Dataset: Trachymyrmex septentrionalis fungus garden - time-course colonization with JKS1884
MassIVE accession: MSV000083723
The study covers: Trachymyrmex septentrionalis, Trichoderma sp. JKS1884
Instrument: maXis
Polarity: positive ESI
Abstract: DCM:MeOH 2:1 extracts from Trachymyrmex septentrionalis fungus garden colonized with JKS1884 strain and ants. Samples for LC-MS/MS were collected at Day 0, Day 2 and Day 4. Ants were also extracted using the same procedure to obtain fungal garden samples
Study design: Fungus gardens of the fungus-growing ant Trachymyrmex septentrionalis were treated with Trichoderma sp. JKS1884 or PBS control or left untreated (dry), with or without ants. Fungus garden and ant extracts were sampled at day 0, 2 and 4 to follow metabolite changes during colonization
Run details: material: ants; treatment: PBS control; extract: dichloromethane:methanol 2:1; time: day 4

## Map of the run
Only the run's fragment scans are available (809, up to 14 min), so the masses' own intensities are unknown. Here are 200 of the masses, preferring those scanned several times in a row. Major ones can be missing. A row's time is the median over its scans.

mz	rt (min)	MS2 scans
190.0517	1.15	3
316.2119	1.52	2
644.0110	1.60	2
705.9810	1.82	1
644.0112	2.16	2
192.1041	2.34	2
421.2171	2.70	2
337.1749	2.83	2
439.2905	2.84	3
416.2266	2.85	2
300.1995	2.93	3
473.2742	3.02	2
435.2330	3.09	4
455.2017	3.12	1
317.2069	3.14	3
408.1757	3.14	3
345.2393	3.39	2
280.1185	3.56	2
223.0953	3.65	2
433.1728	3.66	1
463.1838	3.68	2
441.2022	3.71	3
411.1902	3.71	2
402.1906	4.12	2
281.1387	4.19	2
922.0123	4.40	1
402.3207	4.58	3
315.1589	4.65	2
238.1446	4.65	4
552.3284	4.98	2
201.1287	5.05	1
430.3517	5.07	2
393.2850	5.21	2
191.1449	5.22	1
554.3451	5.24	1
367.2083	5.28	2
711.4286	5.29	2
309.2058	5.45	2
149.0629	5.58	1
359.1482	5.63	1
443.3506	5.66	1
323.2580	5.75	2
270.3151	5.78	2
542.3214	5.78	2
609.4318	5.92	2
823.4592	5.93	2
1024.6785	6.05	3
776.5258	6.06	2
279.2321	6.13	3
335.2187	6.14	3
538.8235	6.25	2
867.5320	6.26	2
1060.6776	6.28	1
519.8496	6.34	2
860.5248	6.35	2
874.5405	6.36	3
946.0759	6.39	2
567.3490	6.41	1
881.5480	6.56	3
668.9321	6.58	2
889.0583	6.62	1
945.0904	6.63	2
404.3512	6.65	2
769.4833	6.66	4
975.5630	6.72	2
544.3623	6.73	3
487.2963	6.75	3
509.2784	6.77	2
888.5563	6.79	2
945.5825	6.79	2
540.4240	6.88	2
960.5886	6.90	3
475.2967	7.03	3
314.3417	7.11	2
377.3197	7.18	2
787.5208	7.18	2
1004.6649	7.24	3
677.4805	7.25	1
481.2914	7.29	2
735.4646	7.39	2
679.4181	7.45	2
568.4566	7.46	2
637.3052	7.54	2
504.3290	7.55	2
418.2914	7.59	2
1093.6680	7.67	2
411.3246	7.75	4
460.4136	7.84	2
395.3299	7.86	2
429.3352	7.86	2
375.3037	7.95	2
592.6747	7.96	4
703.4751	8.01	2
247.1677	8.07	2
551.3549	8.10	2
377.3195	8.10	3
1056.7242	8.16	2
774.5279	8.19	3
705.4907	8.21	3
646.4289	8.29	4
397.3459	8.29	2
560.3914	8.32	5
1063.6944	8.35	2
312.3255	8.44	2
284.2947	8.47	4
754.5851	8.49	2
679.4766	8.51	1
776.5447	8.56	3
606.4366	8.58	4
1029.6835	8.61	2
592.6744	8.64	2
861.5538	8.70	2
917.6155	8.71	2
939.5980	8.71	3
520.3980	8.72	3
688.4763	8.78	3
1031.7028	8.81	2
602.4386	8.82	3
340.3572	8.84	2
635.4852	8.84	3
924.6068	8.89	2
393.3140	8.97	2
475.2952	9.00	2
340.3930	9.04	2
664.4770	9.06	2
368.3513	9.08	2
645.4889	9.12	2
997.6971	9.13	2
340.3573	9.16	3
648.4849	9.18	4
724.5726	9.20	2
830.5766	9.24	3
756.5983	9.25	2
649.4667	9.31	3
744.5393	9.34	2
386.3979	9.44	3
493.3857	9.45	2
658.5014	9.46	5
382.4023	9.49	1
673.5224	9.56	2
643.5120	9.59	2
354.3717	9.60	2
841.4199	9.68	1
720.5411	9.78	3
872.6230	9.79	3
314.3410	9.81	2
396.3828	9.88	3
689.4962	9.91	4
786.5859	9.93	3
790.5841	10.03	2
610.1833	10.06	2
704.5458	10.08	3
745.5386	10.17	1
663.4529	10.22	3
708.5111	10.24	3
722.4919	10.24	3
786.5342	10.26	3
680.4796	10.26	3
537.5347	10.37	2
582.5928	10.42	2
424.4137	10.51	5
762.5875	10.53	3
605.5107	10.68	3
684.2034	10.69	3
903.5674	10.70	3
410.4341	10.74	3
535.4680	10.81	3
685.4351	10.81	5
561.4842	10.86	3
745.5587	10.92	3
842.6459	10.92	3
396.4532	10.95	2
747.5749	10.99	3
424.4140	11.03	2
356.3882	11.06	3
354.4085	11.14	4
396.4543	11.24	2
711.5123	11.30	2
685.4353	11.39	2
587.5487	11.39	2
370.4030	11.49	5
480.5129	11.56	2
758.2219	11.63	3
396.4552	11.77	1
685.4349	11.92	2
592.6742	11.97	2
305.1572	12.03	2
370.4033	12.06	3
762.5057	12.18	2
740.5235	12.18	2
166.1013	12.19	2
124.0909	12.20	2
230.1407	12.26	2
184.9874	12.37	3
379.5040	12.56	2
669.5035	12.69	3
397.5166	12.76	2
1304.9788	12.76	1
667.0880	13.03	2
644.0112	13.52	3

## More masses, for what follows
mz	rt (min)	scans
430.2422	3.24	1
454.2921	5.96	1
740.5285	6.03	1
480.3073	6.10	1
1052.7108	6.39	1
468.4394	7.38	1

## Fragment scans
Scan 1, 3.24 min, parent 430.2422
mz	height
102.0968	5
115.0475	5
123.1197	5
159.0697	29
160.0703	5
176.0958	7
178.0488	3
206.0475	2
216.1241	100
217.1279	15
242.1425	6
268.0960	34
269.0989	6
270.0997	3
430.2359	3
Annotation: [M+H]+ of C21H35NO8; best candidate, uncertain: COC(=O)CCC(=O)OCCN1C(C)(C)CC(OC(=O)CCC(=O)OC)CC1(C)C. (p = 0.64).
Peak assignments:
m/z 268.0960 C13H16O6+•
m/z 216.1241 C10H18NO4+
m/z 159.0697 C10H9NO+•
Structure candidates for C21H35NO8 [M+H]+, most likely first:
COC(=O)CCC(=O)OCCN1C(C)(C)CC(OC(=O)CCC(=O)OC)CC1(C)C (0.64)
none of these (0.36)

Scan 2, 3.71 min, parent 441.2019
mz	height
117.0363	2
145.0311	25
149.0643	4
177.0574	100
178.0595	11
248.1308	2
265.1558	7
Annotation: Tentative: Diferuloyl putrescine (C24H28N2O6, [M+H]+), COc1cc(C=CC(=O)NCCCCNC(=O)C=Cc2ccc(O)c(OC)c2)ccc1O, or a close isomer.
Peak assignments:
m/z 265.1558 C14H21N2O3+
m/z 248.1308 C14H18NO3+
m/z 177.0574 C13H7N+•

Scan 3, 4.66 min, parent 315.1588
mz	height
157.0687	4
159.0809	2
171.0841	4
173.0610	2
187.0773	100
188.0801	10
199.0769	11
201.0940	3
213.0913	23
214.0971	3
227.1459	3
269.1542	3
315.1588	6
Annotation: [M+H]+ of C19H22O4; best candidate, uncertain: CC(=O)c1ccc2c(c1)C(=O)CC1C(C)(C(=O)O)CCCC21C. (p = 0.60). Likely class: Prenol lipids.
Peak assignments:
m/z 315.1588 C19H23O4+ (precursor)
m/z 213.0913 C14H13O2+
m/z 199.0769 C13H11O2+
m/z 187.0773 C12H11O2+
Structure candidates for C19H22O4 [M+H]+, most likely first:
CC(=O)c1ccc2c(c1)C(=O)CC1C(C)(C(=O)O)CCCC21C (0.60)
none of these (0.40)

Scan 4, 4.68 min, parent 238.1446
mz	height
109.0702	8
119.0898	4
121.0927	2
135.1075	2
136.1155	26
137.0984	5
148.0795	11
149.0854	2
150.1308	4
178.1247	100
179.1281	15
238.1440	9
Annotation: Likely formula C13H19NO3 ([M+H]+, ion C13H20NO3+). A better scan would help confirm this. (p = 0.82).
Peak assignments:
m/z 238.1440 C13H20NO3+ (precursor)
m/z 178.1247 C11H16NO+

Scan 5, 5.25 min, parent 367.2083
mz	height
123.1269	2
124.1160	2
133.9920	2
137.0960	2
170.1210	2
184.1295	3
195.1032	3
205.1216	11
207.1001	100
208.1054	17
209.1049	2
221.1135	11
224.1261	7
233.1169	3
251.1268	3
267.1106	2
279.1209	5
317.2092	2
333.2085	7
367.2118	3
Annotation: A weak lead: FA 18:2;O4, C18H32O6, [M+Na]+. (p = 0.52).
Peak assignments:
m/z 367.2118 C18H32NaO6+ (precursor)
m/z 279.1209 C13H20NaO5+
m/z 207.1001 C10H16NaO3+
m/z 205.1216 C11H18NaO2+

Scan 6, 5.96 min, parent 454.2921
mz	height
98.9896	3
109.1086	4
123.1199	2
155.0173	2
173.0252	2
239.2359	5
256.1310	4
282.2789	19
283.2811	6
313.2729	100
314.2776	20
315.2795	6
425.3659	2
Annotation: lysophosphatidylethanolamine; LPE 16:0; C21H44NO7P; [M+H]+.
Peak assignments:
m/z 282.2789 C18H36NO+
m/z 256.1310 C9H23NO5P+

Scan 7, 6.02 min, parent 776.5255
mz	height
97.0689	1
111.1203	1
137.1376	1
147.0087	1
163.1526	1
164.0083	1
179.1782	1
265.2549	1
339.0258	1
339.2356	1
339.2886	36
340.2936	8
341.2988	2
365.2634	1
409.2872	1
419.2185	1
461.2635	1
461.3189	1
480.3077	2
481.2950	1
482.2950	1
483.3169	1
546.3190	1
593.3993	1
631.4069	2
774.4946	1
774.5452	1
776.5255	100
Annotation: [M+Na]+ of C38H71N7O8; a weak lead is Hypocrin NPDG C, CCCCCCCC(=O)NC(C)(C)C(=O)NCC(=O)NC(CC(C)C)C(=O)NC(C)(C)C(=O)NCC(=O)NC(C(=O)NC(CO)CC(C)C)C(C)CC or something close to it. Another ion of the same compound would help confirm this. (p = 0.50).
Peak assignments:
m/z 776.5255 C38H71N7NaO8+ (precursor)
m/z 631.4069 C32H56N4NaO7+

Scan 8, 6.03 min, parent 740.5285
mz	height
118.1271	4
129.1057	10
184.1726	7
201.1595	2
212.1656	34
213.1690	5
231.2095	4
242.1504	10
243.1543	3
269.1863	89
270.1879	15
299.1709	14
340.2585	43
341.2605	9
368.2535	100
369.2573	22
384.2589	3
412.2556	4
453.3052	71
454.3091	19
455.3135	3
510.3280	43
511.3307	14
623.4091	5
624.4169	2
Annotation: [M+H]+ of C37H69N7O8; a weak lead is Hypocrin NPDG A, CCCCCCCC(=O)NC(C)(C)C(=O)NCC(=O)NC(C(=O)NC(C)(C)C(=O)NCC(=O)NC(C(=O)NC(CO)CC(C)C)C(C)CC)C(C)C or something close to it. (p = 0.52). Likely class: Polypeptides.
Peak assignments:
m/z 453.3052 C18H41N6O7+
m/z 368.2535 C14H34N5O6+
m/z 340.2585 C13H34N5O5+
m/z 269.1863 C14H25N2O3+
m/z 242.1504 C11H20N3O3+
m/z 212.1656 C12H22NO2+
Structure candidates for C37H69N7O8 [M+H]+, most likely first:
Hypocrin NPDG A, CCCCCCCC(=O)NC(C)(C)C(=O)NCC(=O)NC(C(=O)NC(C)(C)C(=O)NCC(=O)NC(C(=O)NC(CO)CC(C)C)C(C)CC)C(C)C (0.33)
none of these (0.67)

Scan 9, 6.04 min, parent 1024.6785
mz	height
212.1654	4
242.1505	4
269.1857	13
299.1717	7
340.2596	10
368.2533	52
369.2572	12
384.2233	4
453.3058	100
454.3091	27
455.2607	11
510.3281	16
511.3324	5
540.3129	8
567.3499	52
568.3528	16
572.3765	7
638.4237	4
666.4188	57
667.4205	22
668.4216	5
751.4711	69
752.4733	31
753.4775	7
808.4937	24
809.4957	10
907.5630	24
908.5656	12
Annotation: Likely Hypocrin NPDG D, CCCCCCCC(=O)NC(C)(C)C(=O)NCC(=O)NC(C(=O)NC(C)(C)C(=O)NCC(=O)NCC(=O)NC(C(=O)NC(C)(C)C(=O)NCC(=O)NC(C(=O)NC(CO)CC(C)C)C(C)C)C(C)C)C(C)C or a close isomer (C49H89N11O12, [M+H]+). (p = 0.75).
Peak assignments:
m/z 908.5656 C42H74N11O11+
m/z 907.5630 C43H75N10O11+
m/z 212.1654 C12H22NO2+

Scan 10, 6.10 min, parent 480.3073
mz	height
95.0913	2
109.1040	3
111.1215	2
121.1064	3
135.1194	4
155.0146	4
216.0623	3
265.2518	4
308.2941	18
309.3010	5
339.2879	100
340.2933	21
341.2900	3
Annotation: [M+H]+ of LPE 18:1, C23H46NO7P (rule-based lipid annotation).

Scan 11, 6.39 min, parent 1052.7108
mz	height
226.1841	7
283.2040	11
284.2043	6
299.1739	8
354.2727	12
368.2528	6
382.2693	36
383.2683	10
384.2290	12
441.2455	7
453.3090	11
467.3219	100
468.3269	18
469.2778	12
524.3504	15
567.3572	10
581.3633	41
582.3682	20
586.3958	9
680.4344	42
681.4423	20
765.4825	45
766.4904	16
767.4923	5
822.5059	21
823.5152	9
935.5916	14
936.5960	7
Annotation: [M+H]+ of C51H93N11O12; a weak lead is CCCCCCCC(=O)NC(C)(CC)C(=O)NCC(=O)NC(C(=O)NC(C)(C)C(=O)NCC(=O)NCC(=O)NC(C(=O)NC(C)(C)C(=O)NCC(=O)NC(C(=O)NC(CO)CC(C)C)C(C)CC)C(C)C)C(C)C or something close to it. (p = 0.52).
Peak assignments:
m/z 283.2040 C15H27N2O3+
Structure candidates for C51H93N11O12 [M+H]+, most likely first:
CCCCCCCC(=O)NC(C)(CC)C(=O)NCC(=O)NC(C(=O)NC(C)(C)C(=O)NCC(=O)NCC(=O)NC(C(=O)NC(C)(C)C(=O)NCC(=O)NC(C(=O)NC(CO)CC(C)C)C(C)CC)C(C)C)C(C)C (0.31)
Hypocrin NPDG G, CCCCCCCC(=O)NC(C)(C)C(=O)NCC(=O)NC(CC(C)C)C(=O)NC(C)(C)C(=O)NCC(=O)NCC(=O)NC(C(=O)NC(C)(C)C(=O)NCC(=O)NC(C(=O)NC(CO)CC(C)C)C(C)CC)C(C)C (0.04)
none of these (0.65)

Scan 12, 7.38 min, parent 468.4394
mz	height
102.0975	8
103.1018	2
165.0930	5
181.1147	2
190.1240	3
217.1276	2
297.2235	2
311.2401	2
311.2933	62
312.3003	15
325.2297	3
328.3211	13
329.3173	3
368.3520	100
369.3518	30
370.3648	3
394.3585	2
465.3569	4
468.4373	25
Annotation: [M+H]+ of C29H57NO3; a weak lead is CCCCCCCCCCCCCCCCCC(=O)OCCN1C(C)(C)CC(O)CC1(C)C or something close to it. A better scan would help confirm this. (p = 0.70).
Peak assignments:
m/z 369.3518 C27H45+
m/z 368.3520 C23H46NO2+
m/z 328.3211 C20H42NO2+

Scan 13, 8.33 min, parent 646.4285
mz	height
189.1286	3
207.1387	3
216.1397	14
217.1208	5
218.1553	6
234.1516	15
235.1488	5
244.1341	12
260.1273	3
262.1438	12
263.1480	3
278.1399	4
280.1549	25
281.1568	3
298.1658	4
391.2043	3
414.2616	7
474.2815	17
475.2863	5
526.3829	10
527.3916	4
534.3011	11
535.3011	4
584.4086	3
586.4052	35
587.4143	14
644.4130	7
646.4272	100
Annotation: Likely formula C35H61NO8 ([M+Na]+, ion C35H61NNaO8+). (p = 0.72).
Peak assignments:
m/z 646.4272 C35H61NNaO8+ (precursor)
m/z 527.3916 C28H56NaO7+
m/z 414.2616 C23H37NNaO4+
m/z 278.1399 C15H20NO4+
m/z 260.1273 C13H19NNaO3+
m/z 244.1341 C15H18NO2+
m/z 235.1488 C18H19+
m/z 234.1516 C14H20NO2+
m/z 218.1553 C14H20NO+
m/z 217.1208 C12H18NaO2+
m/z 216.1397 C14H18NO+
m/z 207.1387 C13H19O2+
m/z 189.1286 C13H17O+

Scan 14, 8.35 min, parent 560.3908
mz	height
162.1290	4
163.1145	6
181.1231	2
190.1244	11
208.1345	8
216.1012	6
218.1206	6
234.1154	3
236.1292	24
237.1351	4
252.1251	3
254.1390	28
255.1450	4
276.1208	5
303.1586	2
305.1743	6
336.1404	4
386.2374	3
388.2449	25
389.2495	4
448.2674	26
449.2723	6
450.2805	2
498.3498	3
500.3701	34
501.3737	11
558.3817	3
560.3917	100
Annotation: Likely formula C31H55NO6 ([M+Na]+, ion C31H55NNaO6+). (p = 0.84).
Peak assignments:
m/z 560.3917 C31H55NNaO6+ (precursor)
m/z 448.2674 C23H39NNaO6+
m/z 276.1208 C13H19NNaO4+
m/z 252.1251 C13H18NO4+
m/z 236.1292 C13H18NO3+
m/z 216.1012 C11H15NNaO2+
m/z 208.1345 C12H18NO2+
m/z 190.1244 C12H16NO+
m/z 181.1231 C11H17O2+
m/z 162.1290 C11H16N+

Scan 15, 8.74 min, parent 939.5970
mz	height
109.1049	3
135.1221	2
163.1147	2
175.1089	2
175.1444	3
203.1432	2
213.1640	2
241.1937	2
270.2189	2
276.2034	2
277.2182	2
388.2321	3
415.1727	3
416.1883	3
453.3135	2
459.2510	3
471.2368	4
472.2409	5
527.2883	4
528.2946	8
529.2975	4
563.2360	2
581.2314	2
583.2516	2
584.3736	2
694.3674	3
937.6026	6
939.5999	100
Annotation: [M+Na]+ of C56H84O10; best candidate, uncertain: CC(C)(C)c1cc(CCC(=O)OCC(CO)(COC(=O)CCc2cc(C(C)(C)C)c(O)c(C(C)(C)C)c2)COC(=O)CCc2cc(C(C)(C)C)c(O)c(C(C)(C)C)c2)cc(C(C)(C)C)c1O. Another ion of the same compound would help confirm this. (p = 0.64).
Peak assignments:
m/z 939.5999 C56H84NaO10+ (precursor)
m/z 583.2516 C30H40NaO10+
m/z 459.2510 C28H36NaO4+
m/z 453.3135 C31H42NaO+
m/z 277.2182 C18H29O2+
m/z 203.1432 C14H19O+

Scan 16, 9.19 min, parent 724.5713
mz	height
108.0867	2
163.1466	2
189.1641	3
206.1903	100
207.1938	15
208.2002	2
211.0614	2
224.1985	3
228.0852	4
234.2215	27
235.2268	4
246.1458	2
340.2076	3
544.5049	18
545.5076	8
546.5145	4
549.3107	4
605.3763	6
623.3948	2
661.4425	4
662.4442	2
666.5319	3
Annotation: A weak lead: HexCer 36:3;O2, C42H77NO8, [M+H]+. (p = 0.64).
Peak assignments:
m/z 544.5049 C40H64+•
m/z 234.2215 C16H28N+
m/z 206.1903 C14H24N+

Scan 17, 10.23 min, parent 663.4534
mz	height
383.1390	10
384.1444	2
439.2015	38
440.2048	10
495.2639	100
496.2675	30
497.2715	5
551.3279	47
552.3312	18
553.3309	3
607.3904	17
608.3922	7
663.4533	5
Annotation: Level 2: Tris(2,4-di-tert-butylphenyl)phosphate | C42H63O4P | [M+H]+ | CC(C)(C)c1ccc(OP(=O)(Oc2ccc(C(C)(C)C)cc2C(C)(C)C)Oc2ccc(C(C)(C)C)cc2C(C)(C)C)c(C(C)(C)C)c1.
Peak assignments:
m/z 663.4533 C42H64O4P+ (precursor)
m/z 607.3904 C38H56O4P+
m/z 551.3279 C34H48O4P+

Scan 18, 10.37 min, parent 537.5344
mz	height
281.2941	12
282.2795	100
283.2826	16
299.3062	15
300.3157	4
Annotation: [M+H]+ of C34H68N2O2; a weak lead is N-[2-(hexadecanoylamino)ethyl]hexadecanamide, CCCCCCCCCCCCCCCC(=O)NCCNC(=O)CCCCCCCCCCCCCCC or something close to it. (p = 0.68). Likely class: Fatty Acyls.
Peak assignments:
m/z 299.3062 C18H39N2O+
m/z 282.2795 C18H36NO+

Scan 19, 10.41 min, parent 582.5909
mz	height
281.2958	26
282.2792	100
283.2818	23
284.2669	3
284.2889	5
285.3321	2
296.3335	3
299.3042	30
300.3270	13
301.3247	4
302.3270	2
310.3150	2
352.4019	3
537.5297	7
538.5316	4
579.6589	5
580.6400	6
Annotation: [M+NH4]+ of C36H72N2O2; a weak lead is N-[2-(hexadecanoylamino)ethyl]octadecanamide, CCCCCCCCCCCCCCCCCC(=O)NCCNC(=O)CCCCCCCCCCCCCCC or something close to it. A better scan would help confirm this. (p = 0.67).
Peak assignments:
m/z 300.3270 C19H42NO+
m/z 282.2792 C18H36NO+
m/z 281.2958 C18H37N2+

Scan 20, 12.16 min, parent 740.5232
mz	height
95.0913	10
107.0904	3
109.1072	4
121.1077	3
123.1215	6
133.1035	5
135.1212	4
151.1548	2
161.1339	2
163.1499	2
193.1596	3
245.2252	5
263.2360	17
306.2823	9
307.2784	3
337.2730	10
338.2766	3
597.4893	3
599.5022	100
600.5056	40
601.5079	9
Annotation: [M+H]+ of PE 36:4, C41H74NO8P (rule-based lipid annotation).
Peak assignments:
m/z 306.2823 C20H36NO+

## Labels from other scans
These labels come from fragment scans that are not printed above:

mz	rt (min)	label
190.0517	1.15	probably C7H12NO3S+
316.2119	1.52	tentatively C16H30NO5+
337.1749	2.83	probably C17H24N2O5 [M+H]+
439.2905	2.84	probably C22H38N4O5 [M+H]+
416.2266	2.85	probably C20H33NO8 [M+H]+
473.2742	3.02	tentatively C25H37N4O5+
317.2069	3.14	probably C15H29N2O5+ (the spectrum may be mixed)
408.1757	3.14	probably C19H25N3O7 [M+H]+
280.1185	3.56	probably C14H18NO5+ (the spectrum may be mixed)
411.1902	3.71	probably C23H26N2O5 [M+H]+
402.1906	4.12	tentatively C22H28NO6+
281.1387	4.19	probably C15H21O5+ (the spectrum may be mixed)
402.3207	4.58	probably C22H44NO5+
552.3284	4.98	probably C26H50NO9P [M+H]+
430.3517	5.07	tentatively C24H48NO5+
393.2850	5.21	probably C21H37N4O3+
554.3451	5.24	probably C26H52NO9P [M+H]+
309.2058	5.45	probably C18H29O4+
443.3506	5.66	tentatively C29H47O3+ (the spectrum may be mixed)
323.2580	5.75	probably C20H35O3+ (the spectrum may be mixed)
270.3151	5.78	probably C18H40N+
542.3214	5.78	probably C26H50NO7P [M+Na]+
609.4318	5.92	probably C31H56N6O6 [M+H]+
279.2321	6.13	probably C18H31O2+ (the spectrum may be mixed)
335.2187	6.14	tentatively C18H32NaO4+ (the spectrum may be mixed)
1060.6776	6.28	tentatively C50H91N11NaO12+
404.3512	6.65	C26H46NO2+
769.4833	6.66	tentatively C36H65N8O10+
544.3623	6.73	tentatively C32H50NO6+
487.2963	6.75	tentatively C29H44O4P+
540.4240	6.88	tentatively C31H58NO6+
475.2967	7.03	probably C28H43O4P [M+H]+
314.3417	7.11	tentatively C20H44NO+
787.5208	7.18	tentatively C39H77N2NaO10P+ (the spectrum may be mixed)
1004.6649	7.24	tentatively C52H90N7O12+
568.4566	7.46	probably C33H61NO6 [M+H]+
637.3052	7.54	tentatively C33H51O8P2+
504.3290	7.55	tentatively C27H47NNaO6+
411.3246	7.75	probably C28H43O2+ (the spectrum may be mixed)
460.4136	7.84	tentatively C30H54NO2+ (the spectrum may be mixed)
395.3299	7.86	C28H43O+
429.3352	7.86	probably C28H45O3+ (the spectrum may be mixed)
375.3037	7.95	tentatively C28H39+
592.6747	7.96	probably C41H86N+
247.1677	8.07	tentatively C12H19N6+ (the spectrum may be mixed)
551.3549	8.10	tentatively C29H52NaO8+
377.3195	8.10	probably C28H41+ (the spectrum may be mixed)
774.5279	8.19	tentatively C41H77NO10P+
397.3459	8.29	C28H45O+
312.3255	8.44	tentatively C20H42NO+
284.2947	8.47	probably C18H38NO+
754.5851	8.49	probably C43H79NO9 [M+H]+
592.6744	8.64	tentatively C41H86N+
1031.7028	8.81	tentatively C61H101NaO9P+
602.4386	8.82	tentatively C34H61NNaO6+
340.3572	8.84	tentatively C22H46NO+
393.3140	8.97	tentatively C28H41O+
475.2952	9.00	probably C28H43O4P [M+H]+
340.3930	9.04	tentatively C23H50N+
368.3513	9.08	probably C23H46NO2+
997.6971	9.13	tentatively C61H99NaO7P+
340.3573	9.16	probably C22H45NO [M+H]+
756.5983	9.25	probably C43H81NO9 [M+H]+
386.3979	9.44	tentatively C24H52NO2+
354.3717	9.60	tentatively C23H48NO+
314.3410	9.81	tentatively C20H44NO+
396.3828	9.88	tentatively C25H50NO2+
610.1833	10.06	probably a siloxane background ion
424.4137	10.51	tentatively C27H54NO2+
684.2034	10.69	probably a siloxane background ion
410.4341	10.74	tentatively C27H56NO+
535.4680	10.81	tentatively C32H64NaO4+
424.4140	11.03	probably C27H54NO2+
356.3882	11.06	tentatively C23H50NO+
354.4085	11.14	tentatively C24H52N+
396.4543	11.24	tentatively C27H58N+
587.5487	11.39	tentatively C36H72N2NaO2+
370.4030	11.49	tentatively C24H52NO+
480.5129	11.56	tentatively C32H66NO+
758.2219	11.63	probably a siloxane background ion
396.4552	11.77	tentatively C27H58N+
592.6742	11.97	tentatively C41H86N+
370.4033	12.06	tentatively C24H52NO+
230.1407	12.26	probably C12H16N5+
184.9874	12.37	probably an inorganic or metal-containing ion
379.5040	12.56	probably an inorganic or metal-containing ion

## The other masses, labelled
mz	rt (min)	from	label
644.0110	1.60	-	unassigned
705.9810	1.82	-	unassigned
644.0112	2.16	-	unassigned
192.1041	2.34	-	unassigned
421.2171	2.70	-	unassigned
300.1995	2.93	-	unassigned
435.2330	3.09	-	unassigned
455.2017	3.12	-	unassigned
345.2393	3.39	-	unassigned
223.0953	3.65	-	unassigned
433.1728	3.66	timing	probably [M+Na]+ of the molecule that gives 411.1902 (C23H26N2O5)
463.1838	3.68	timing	probably [M+Na]+ of the molecule that gives 441.2022 (tentatively Diferuloyl putrescine or an isomer)
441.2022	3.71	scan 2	tentatively Diferuloyl putrescine or an isomer, C24H28N2O6 [M+H]+
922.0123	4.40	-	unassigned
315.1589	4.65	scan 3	tentatively CC(=O)c1ccc2c(c1)C(=O)CC1C(C)(C(=O)O)CCCC21C, C19H22O4 [M+H]+
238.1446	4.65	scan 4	probably C13H19NO3 [M+H]+
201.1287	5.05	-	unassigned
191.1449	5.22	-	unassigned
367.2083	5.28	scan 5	tentatively FA 18:2;O4, C18H32O6 [M+Na]+
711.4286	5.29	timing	probably [2M+Na]+ of the molecule that gives 367.2083 (tentatively FA 18:2;O4)
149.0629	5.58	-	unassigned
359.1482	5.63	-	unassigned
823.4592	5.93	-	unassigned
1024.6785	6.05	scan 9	likely Hypocrin NPDG D or an isomer, C49H89N11O12 [M+H]+
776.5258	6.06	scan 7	tentatively Hypocrin NPDG C or an isomer, C38H71N7O8 [M+Na]+
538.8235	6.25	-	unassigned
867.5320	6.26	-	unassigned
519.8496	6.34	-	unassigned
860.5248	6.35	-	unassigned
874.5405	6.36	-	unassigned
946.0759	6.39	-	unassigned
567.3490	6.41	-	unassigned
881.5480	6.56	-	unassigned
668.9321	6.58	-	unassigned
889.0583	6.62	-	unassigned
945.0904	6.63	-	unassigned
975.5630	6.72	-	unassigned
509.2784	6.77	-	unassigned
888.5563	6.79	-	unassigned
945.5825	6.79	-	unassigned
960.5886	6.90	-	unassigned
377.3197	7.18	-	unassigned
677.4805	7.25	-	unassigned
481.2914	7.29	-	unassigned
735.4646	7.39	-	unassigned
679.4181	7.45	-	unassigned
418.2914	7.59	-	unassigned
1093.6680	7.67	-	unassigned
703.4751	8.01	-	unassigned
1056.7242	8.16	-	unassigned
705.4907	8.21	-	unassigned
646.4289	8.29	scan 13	probably C35H61NO8 [M+Na]+
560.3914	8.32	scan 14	probably C31H55NO6 [M+Na]+
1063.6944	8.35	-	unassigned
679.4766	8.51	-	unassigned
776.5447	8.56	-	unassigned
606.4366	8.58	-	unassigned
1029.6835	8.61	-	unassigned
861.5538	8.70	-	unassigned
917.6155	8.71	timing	probably [M+H]+ of the molecule that gives 939.5980 (C56H84O10), usually a lab contaminant
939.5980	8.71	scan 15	tentatively CC(C)(C)c1cc(CCC(=O)OCC(CO)(COC(=O)CCc2cc(C(C)(C)C)c(O)c(C(C)(C)C)c2)COC(=O)CCc2cc(C(C)(C)C)c(O)c(C(C)(C)C)c2)cc(C(C)(C)C)c1O, C56H84O10 [M+Na]+, usually a lab contaminant
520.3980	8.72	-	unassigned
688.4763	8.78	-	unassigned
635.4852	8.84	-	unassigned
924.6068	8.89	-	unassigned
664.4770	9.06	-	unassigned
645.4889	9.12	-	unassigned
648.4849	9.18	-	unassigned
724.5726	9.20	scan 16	tentatively HexCer 36:3;O2, C42H77NO8 [M+H]+
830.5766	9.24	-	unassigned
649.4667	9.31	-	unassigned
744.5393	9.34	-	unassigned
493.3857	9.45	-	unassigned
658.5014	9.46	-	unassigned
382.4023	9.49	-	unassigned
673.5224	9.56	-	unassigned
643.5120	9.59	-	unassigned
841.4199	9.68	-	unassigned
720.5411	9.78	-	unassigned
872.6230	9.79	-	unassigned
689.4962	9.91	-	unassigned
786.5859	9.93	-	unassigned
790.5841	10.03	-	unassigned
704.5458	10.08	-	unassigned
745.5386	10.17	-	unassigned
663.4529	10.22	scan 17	putatively Tris(2,4-di-tert-butylphenyl)phosphate, C42H63O4P [M+H]+, usually a lab contaminant
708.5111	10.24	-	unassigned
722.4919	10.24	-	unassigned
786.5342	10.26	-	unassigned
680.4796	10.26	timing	probably [M+NH4]+ of the molecule that gives 663.4529 (putatively Tris(2,4-di-tert-butylphenyl)phosphate), usually a lab contaminant
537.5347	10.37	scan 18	tentatively N-[2-(hexadecanoylamino)ethyl]hexadecanamide or an isomer, C34H68N2O2 [M+H]+, usually a lab contaminant
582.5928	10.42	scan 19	tentatively N-[2-(hexadecanoylamino)ethyl]octadecanamide or an isomer, C36H72N2O2 [M+NH4]+, usually a lab contaminant
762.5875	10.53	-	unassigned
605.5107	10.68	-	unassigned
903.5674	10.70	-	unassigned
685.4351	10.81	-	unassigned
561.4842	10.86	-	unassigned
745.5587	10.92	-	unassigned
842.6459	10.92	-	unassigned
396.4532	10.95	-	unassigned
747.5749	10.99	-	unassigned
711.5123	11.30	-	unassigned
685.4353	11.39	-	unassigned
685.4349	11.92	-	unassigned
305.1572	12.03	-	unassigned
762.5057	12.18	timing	probably [M+Na]+ of the molecule that gives 740.5235 (PE 36:4)
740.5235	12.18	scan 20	PE 36:4, C41H74NO8P [M+H]+
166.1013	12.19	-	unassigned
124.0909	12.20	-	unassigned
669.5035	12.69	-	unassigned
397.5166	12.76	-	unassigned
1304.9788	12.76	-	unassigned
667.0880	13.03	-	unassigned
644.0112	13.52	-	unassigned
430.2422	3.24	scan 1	tentatively COC(=O)CCC(=O)OCCN1C(C)(C)CC(OC(=O)CCC(=O)OC)CC1(C)C, C21H35NO8 [M+H]+, usually a lab contaminant
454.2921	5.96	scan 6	LPE 16:0, C21H44NO7P [M+H]+
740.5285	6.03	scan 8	tentatively Hypocrin NPDG A or an isomer, C37H69N7O8 [M+H]+
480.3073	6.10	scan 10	LPE 18:1, C23H46NO7P [M+H]+
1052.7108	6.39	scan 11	tentatively CCCCCCCC(=O)NC(C)(CC)C(=O)NCC(=O)NC(C(=O)NC(C)(C)C(=O)NCC(=O)NCC(=O)NC(C(=O)NC(C)(C)C(=O)NCC(=O)NC(C(=O)NC(CO)CC(C)C)C(C)CC)C(C)C)C(C)C or an isomer, C51H93N11O12 [M+H]+
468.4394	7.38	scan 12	tentatively CCCCCCCCCCCCCCCCCC(=O)OCCN1C(C)(C)CC(O)CC1(C)C or an isomer, C29H57NO3 [M+H]+, usually a lab contaminant

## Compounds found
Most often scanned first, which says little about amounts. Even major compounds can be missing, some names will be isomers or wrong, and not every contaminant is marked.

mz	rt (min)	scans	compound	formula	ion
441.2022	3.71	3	tentatively Diferuloyl putrescine or an isomer	C24H28N2O6	[M+H]+
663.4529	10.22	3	putatively Tris(2,4-di-tert-butylphenyl)phosphate, usually a lab contaminant	C42H63O4P	[M+H]+
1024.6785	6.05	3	likely Hypocrin NPDG D or an isomer	C49H89N11O12	[M+H]+
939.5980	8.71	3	tentatively CC(C)(C)c1cc(CCC(=O)OCC(CO)(COC(=O)CCc2cc(C(C)(C)C)c(O)c(C(C)(C)C)c2)COC(=O)CCc2cc(C(C)(C)C)c(O)c(C(C)(C)C)c2)cc(C(C)(C)C)c1O, usually a lab contaminant	C56H84O10	[M+Na]+
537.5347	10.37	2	tentatively N-[2-(hexadecanoylamino)ethyl]hexadecanamide or an isomer, usually a lab contaminant	C34H68N2O2	[M+H]+
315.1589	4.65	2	tentatively CC(=O)c1ccc2c(c1)C(=O)CC1C(C)(C(=O)O)CCCC21C	C19H22O4	[M+H]+
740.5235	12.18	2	PE 36:4	C41H74NO8P	[M+H]+
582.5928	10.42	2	tentatively N-[2-(hexadecanoylamino)ethyl]octadecanamide or an isomer, usually a lab contaminant	C36H72N2O2	[M+NH4]+
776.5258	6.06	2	tentatively Hypocrin NPDG C or an isomer	C38H71N7O8	[M+Na]+
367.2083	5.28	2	tentatively FA 18:2;O4	C18H32O6	[M+Na]+
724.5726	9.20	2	tentatively HexCer 36:3;O2	C42H77NO8	[M+H]+
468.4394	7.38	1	tentatively CCCCCCCCCCCCCCCCCC(=O)OCCN1C(C)(C)CC(O)CC1(C)C or an isomer, usually a lab contaminant	C29H57NO3	[M+H]+
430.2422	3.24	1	tentatively COC(=O)CCC(=O)OCCN1C(C)(C)CC(OC(=O)CCC(=O)OC)CC1(C)C, usually a lab contaminant	C21H35NO8	[M+H]+
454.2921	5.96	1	LPE 16:0	C21H44NO7P	[M+H]+
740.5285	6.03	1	tentatively Hypocrin NPDG A or an isomer	C37H69N7O8	[M+H]+
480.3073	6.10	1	LPE 18:1	C23H46NO7P	[M+H]+
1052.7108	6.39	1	tentatively CCCCCCCC(=O)NC(C)(CC)C(=O)NCC(=O)NC(C(=O)NC(C)(C)C(=O)NCC(=O)NCC(=O)NC(C(=O)NC(C)(C)C(=O)NCC(=O)NC(C(=O)NC(CO)CC(C)C)C(C)CC)C(C)C)C(C)C or an isomer	C51H93N11O12	[M+H]+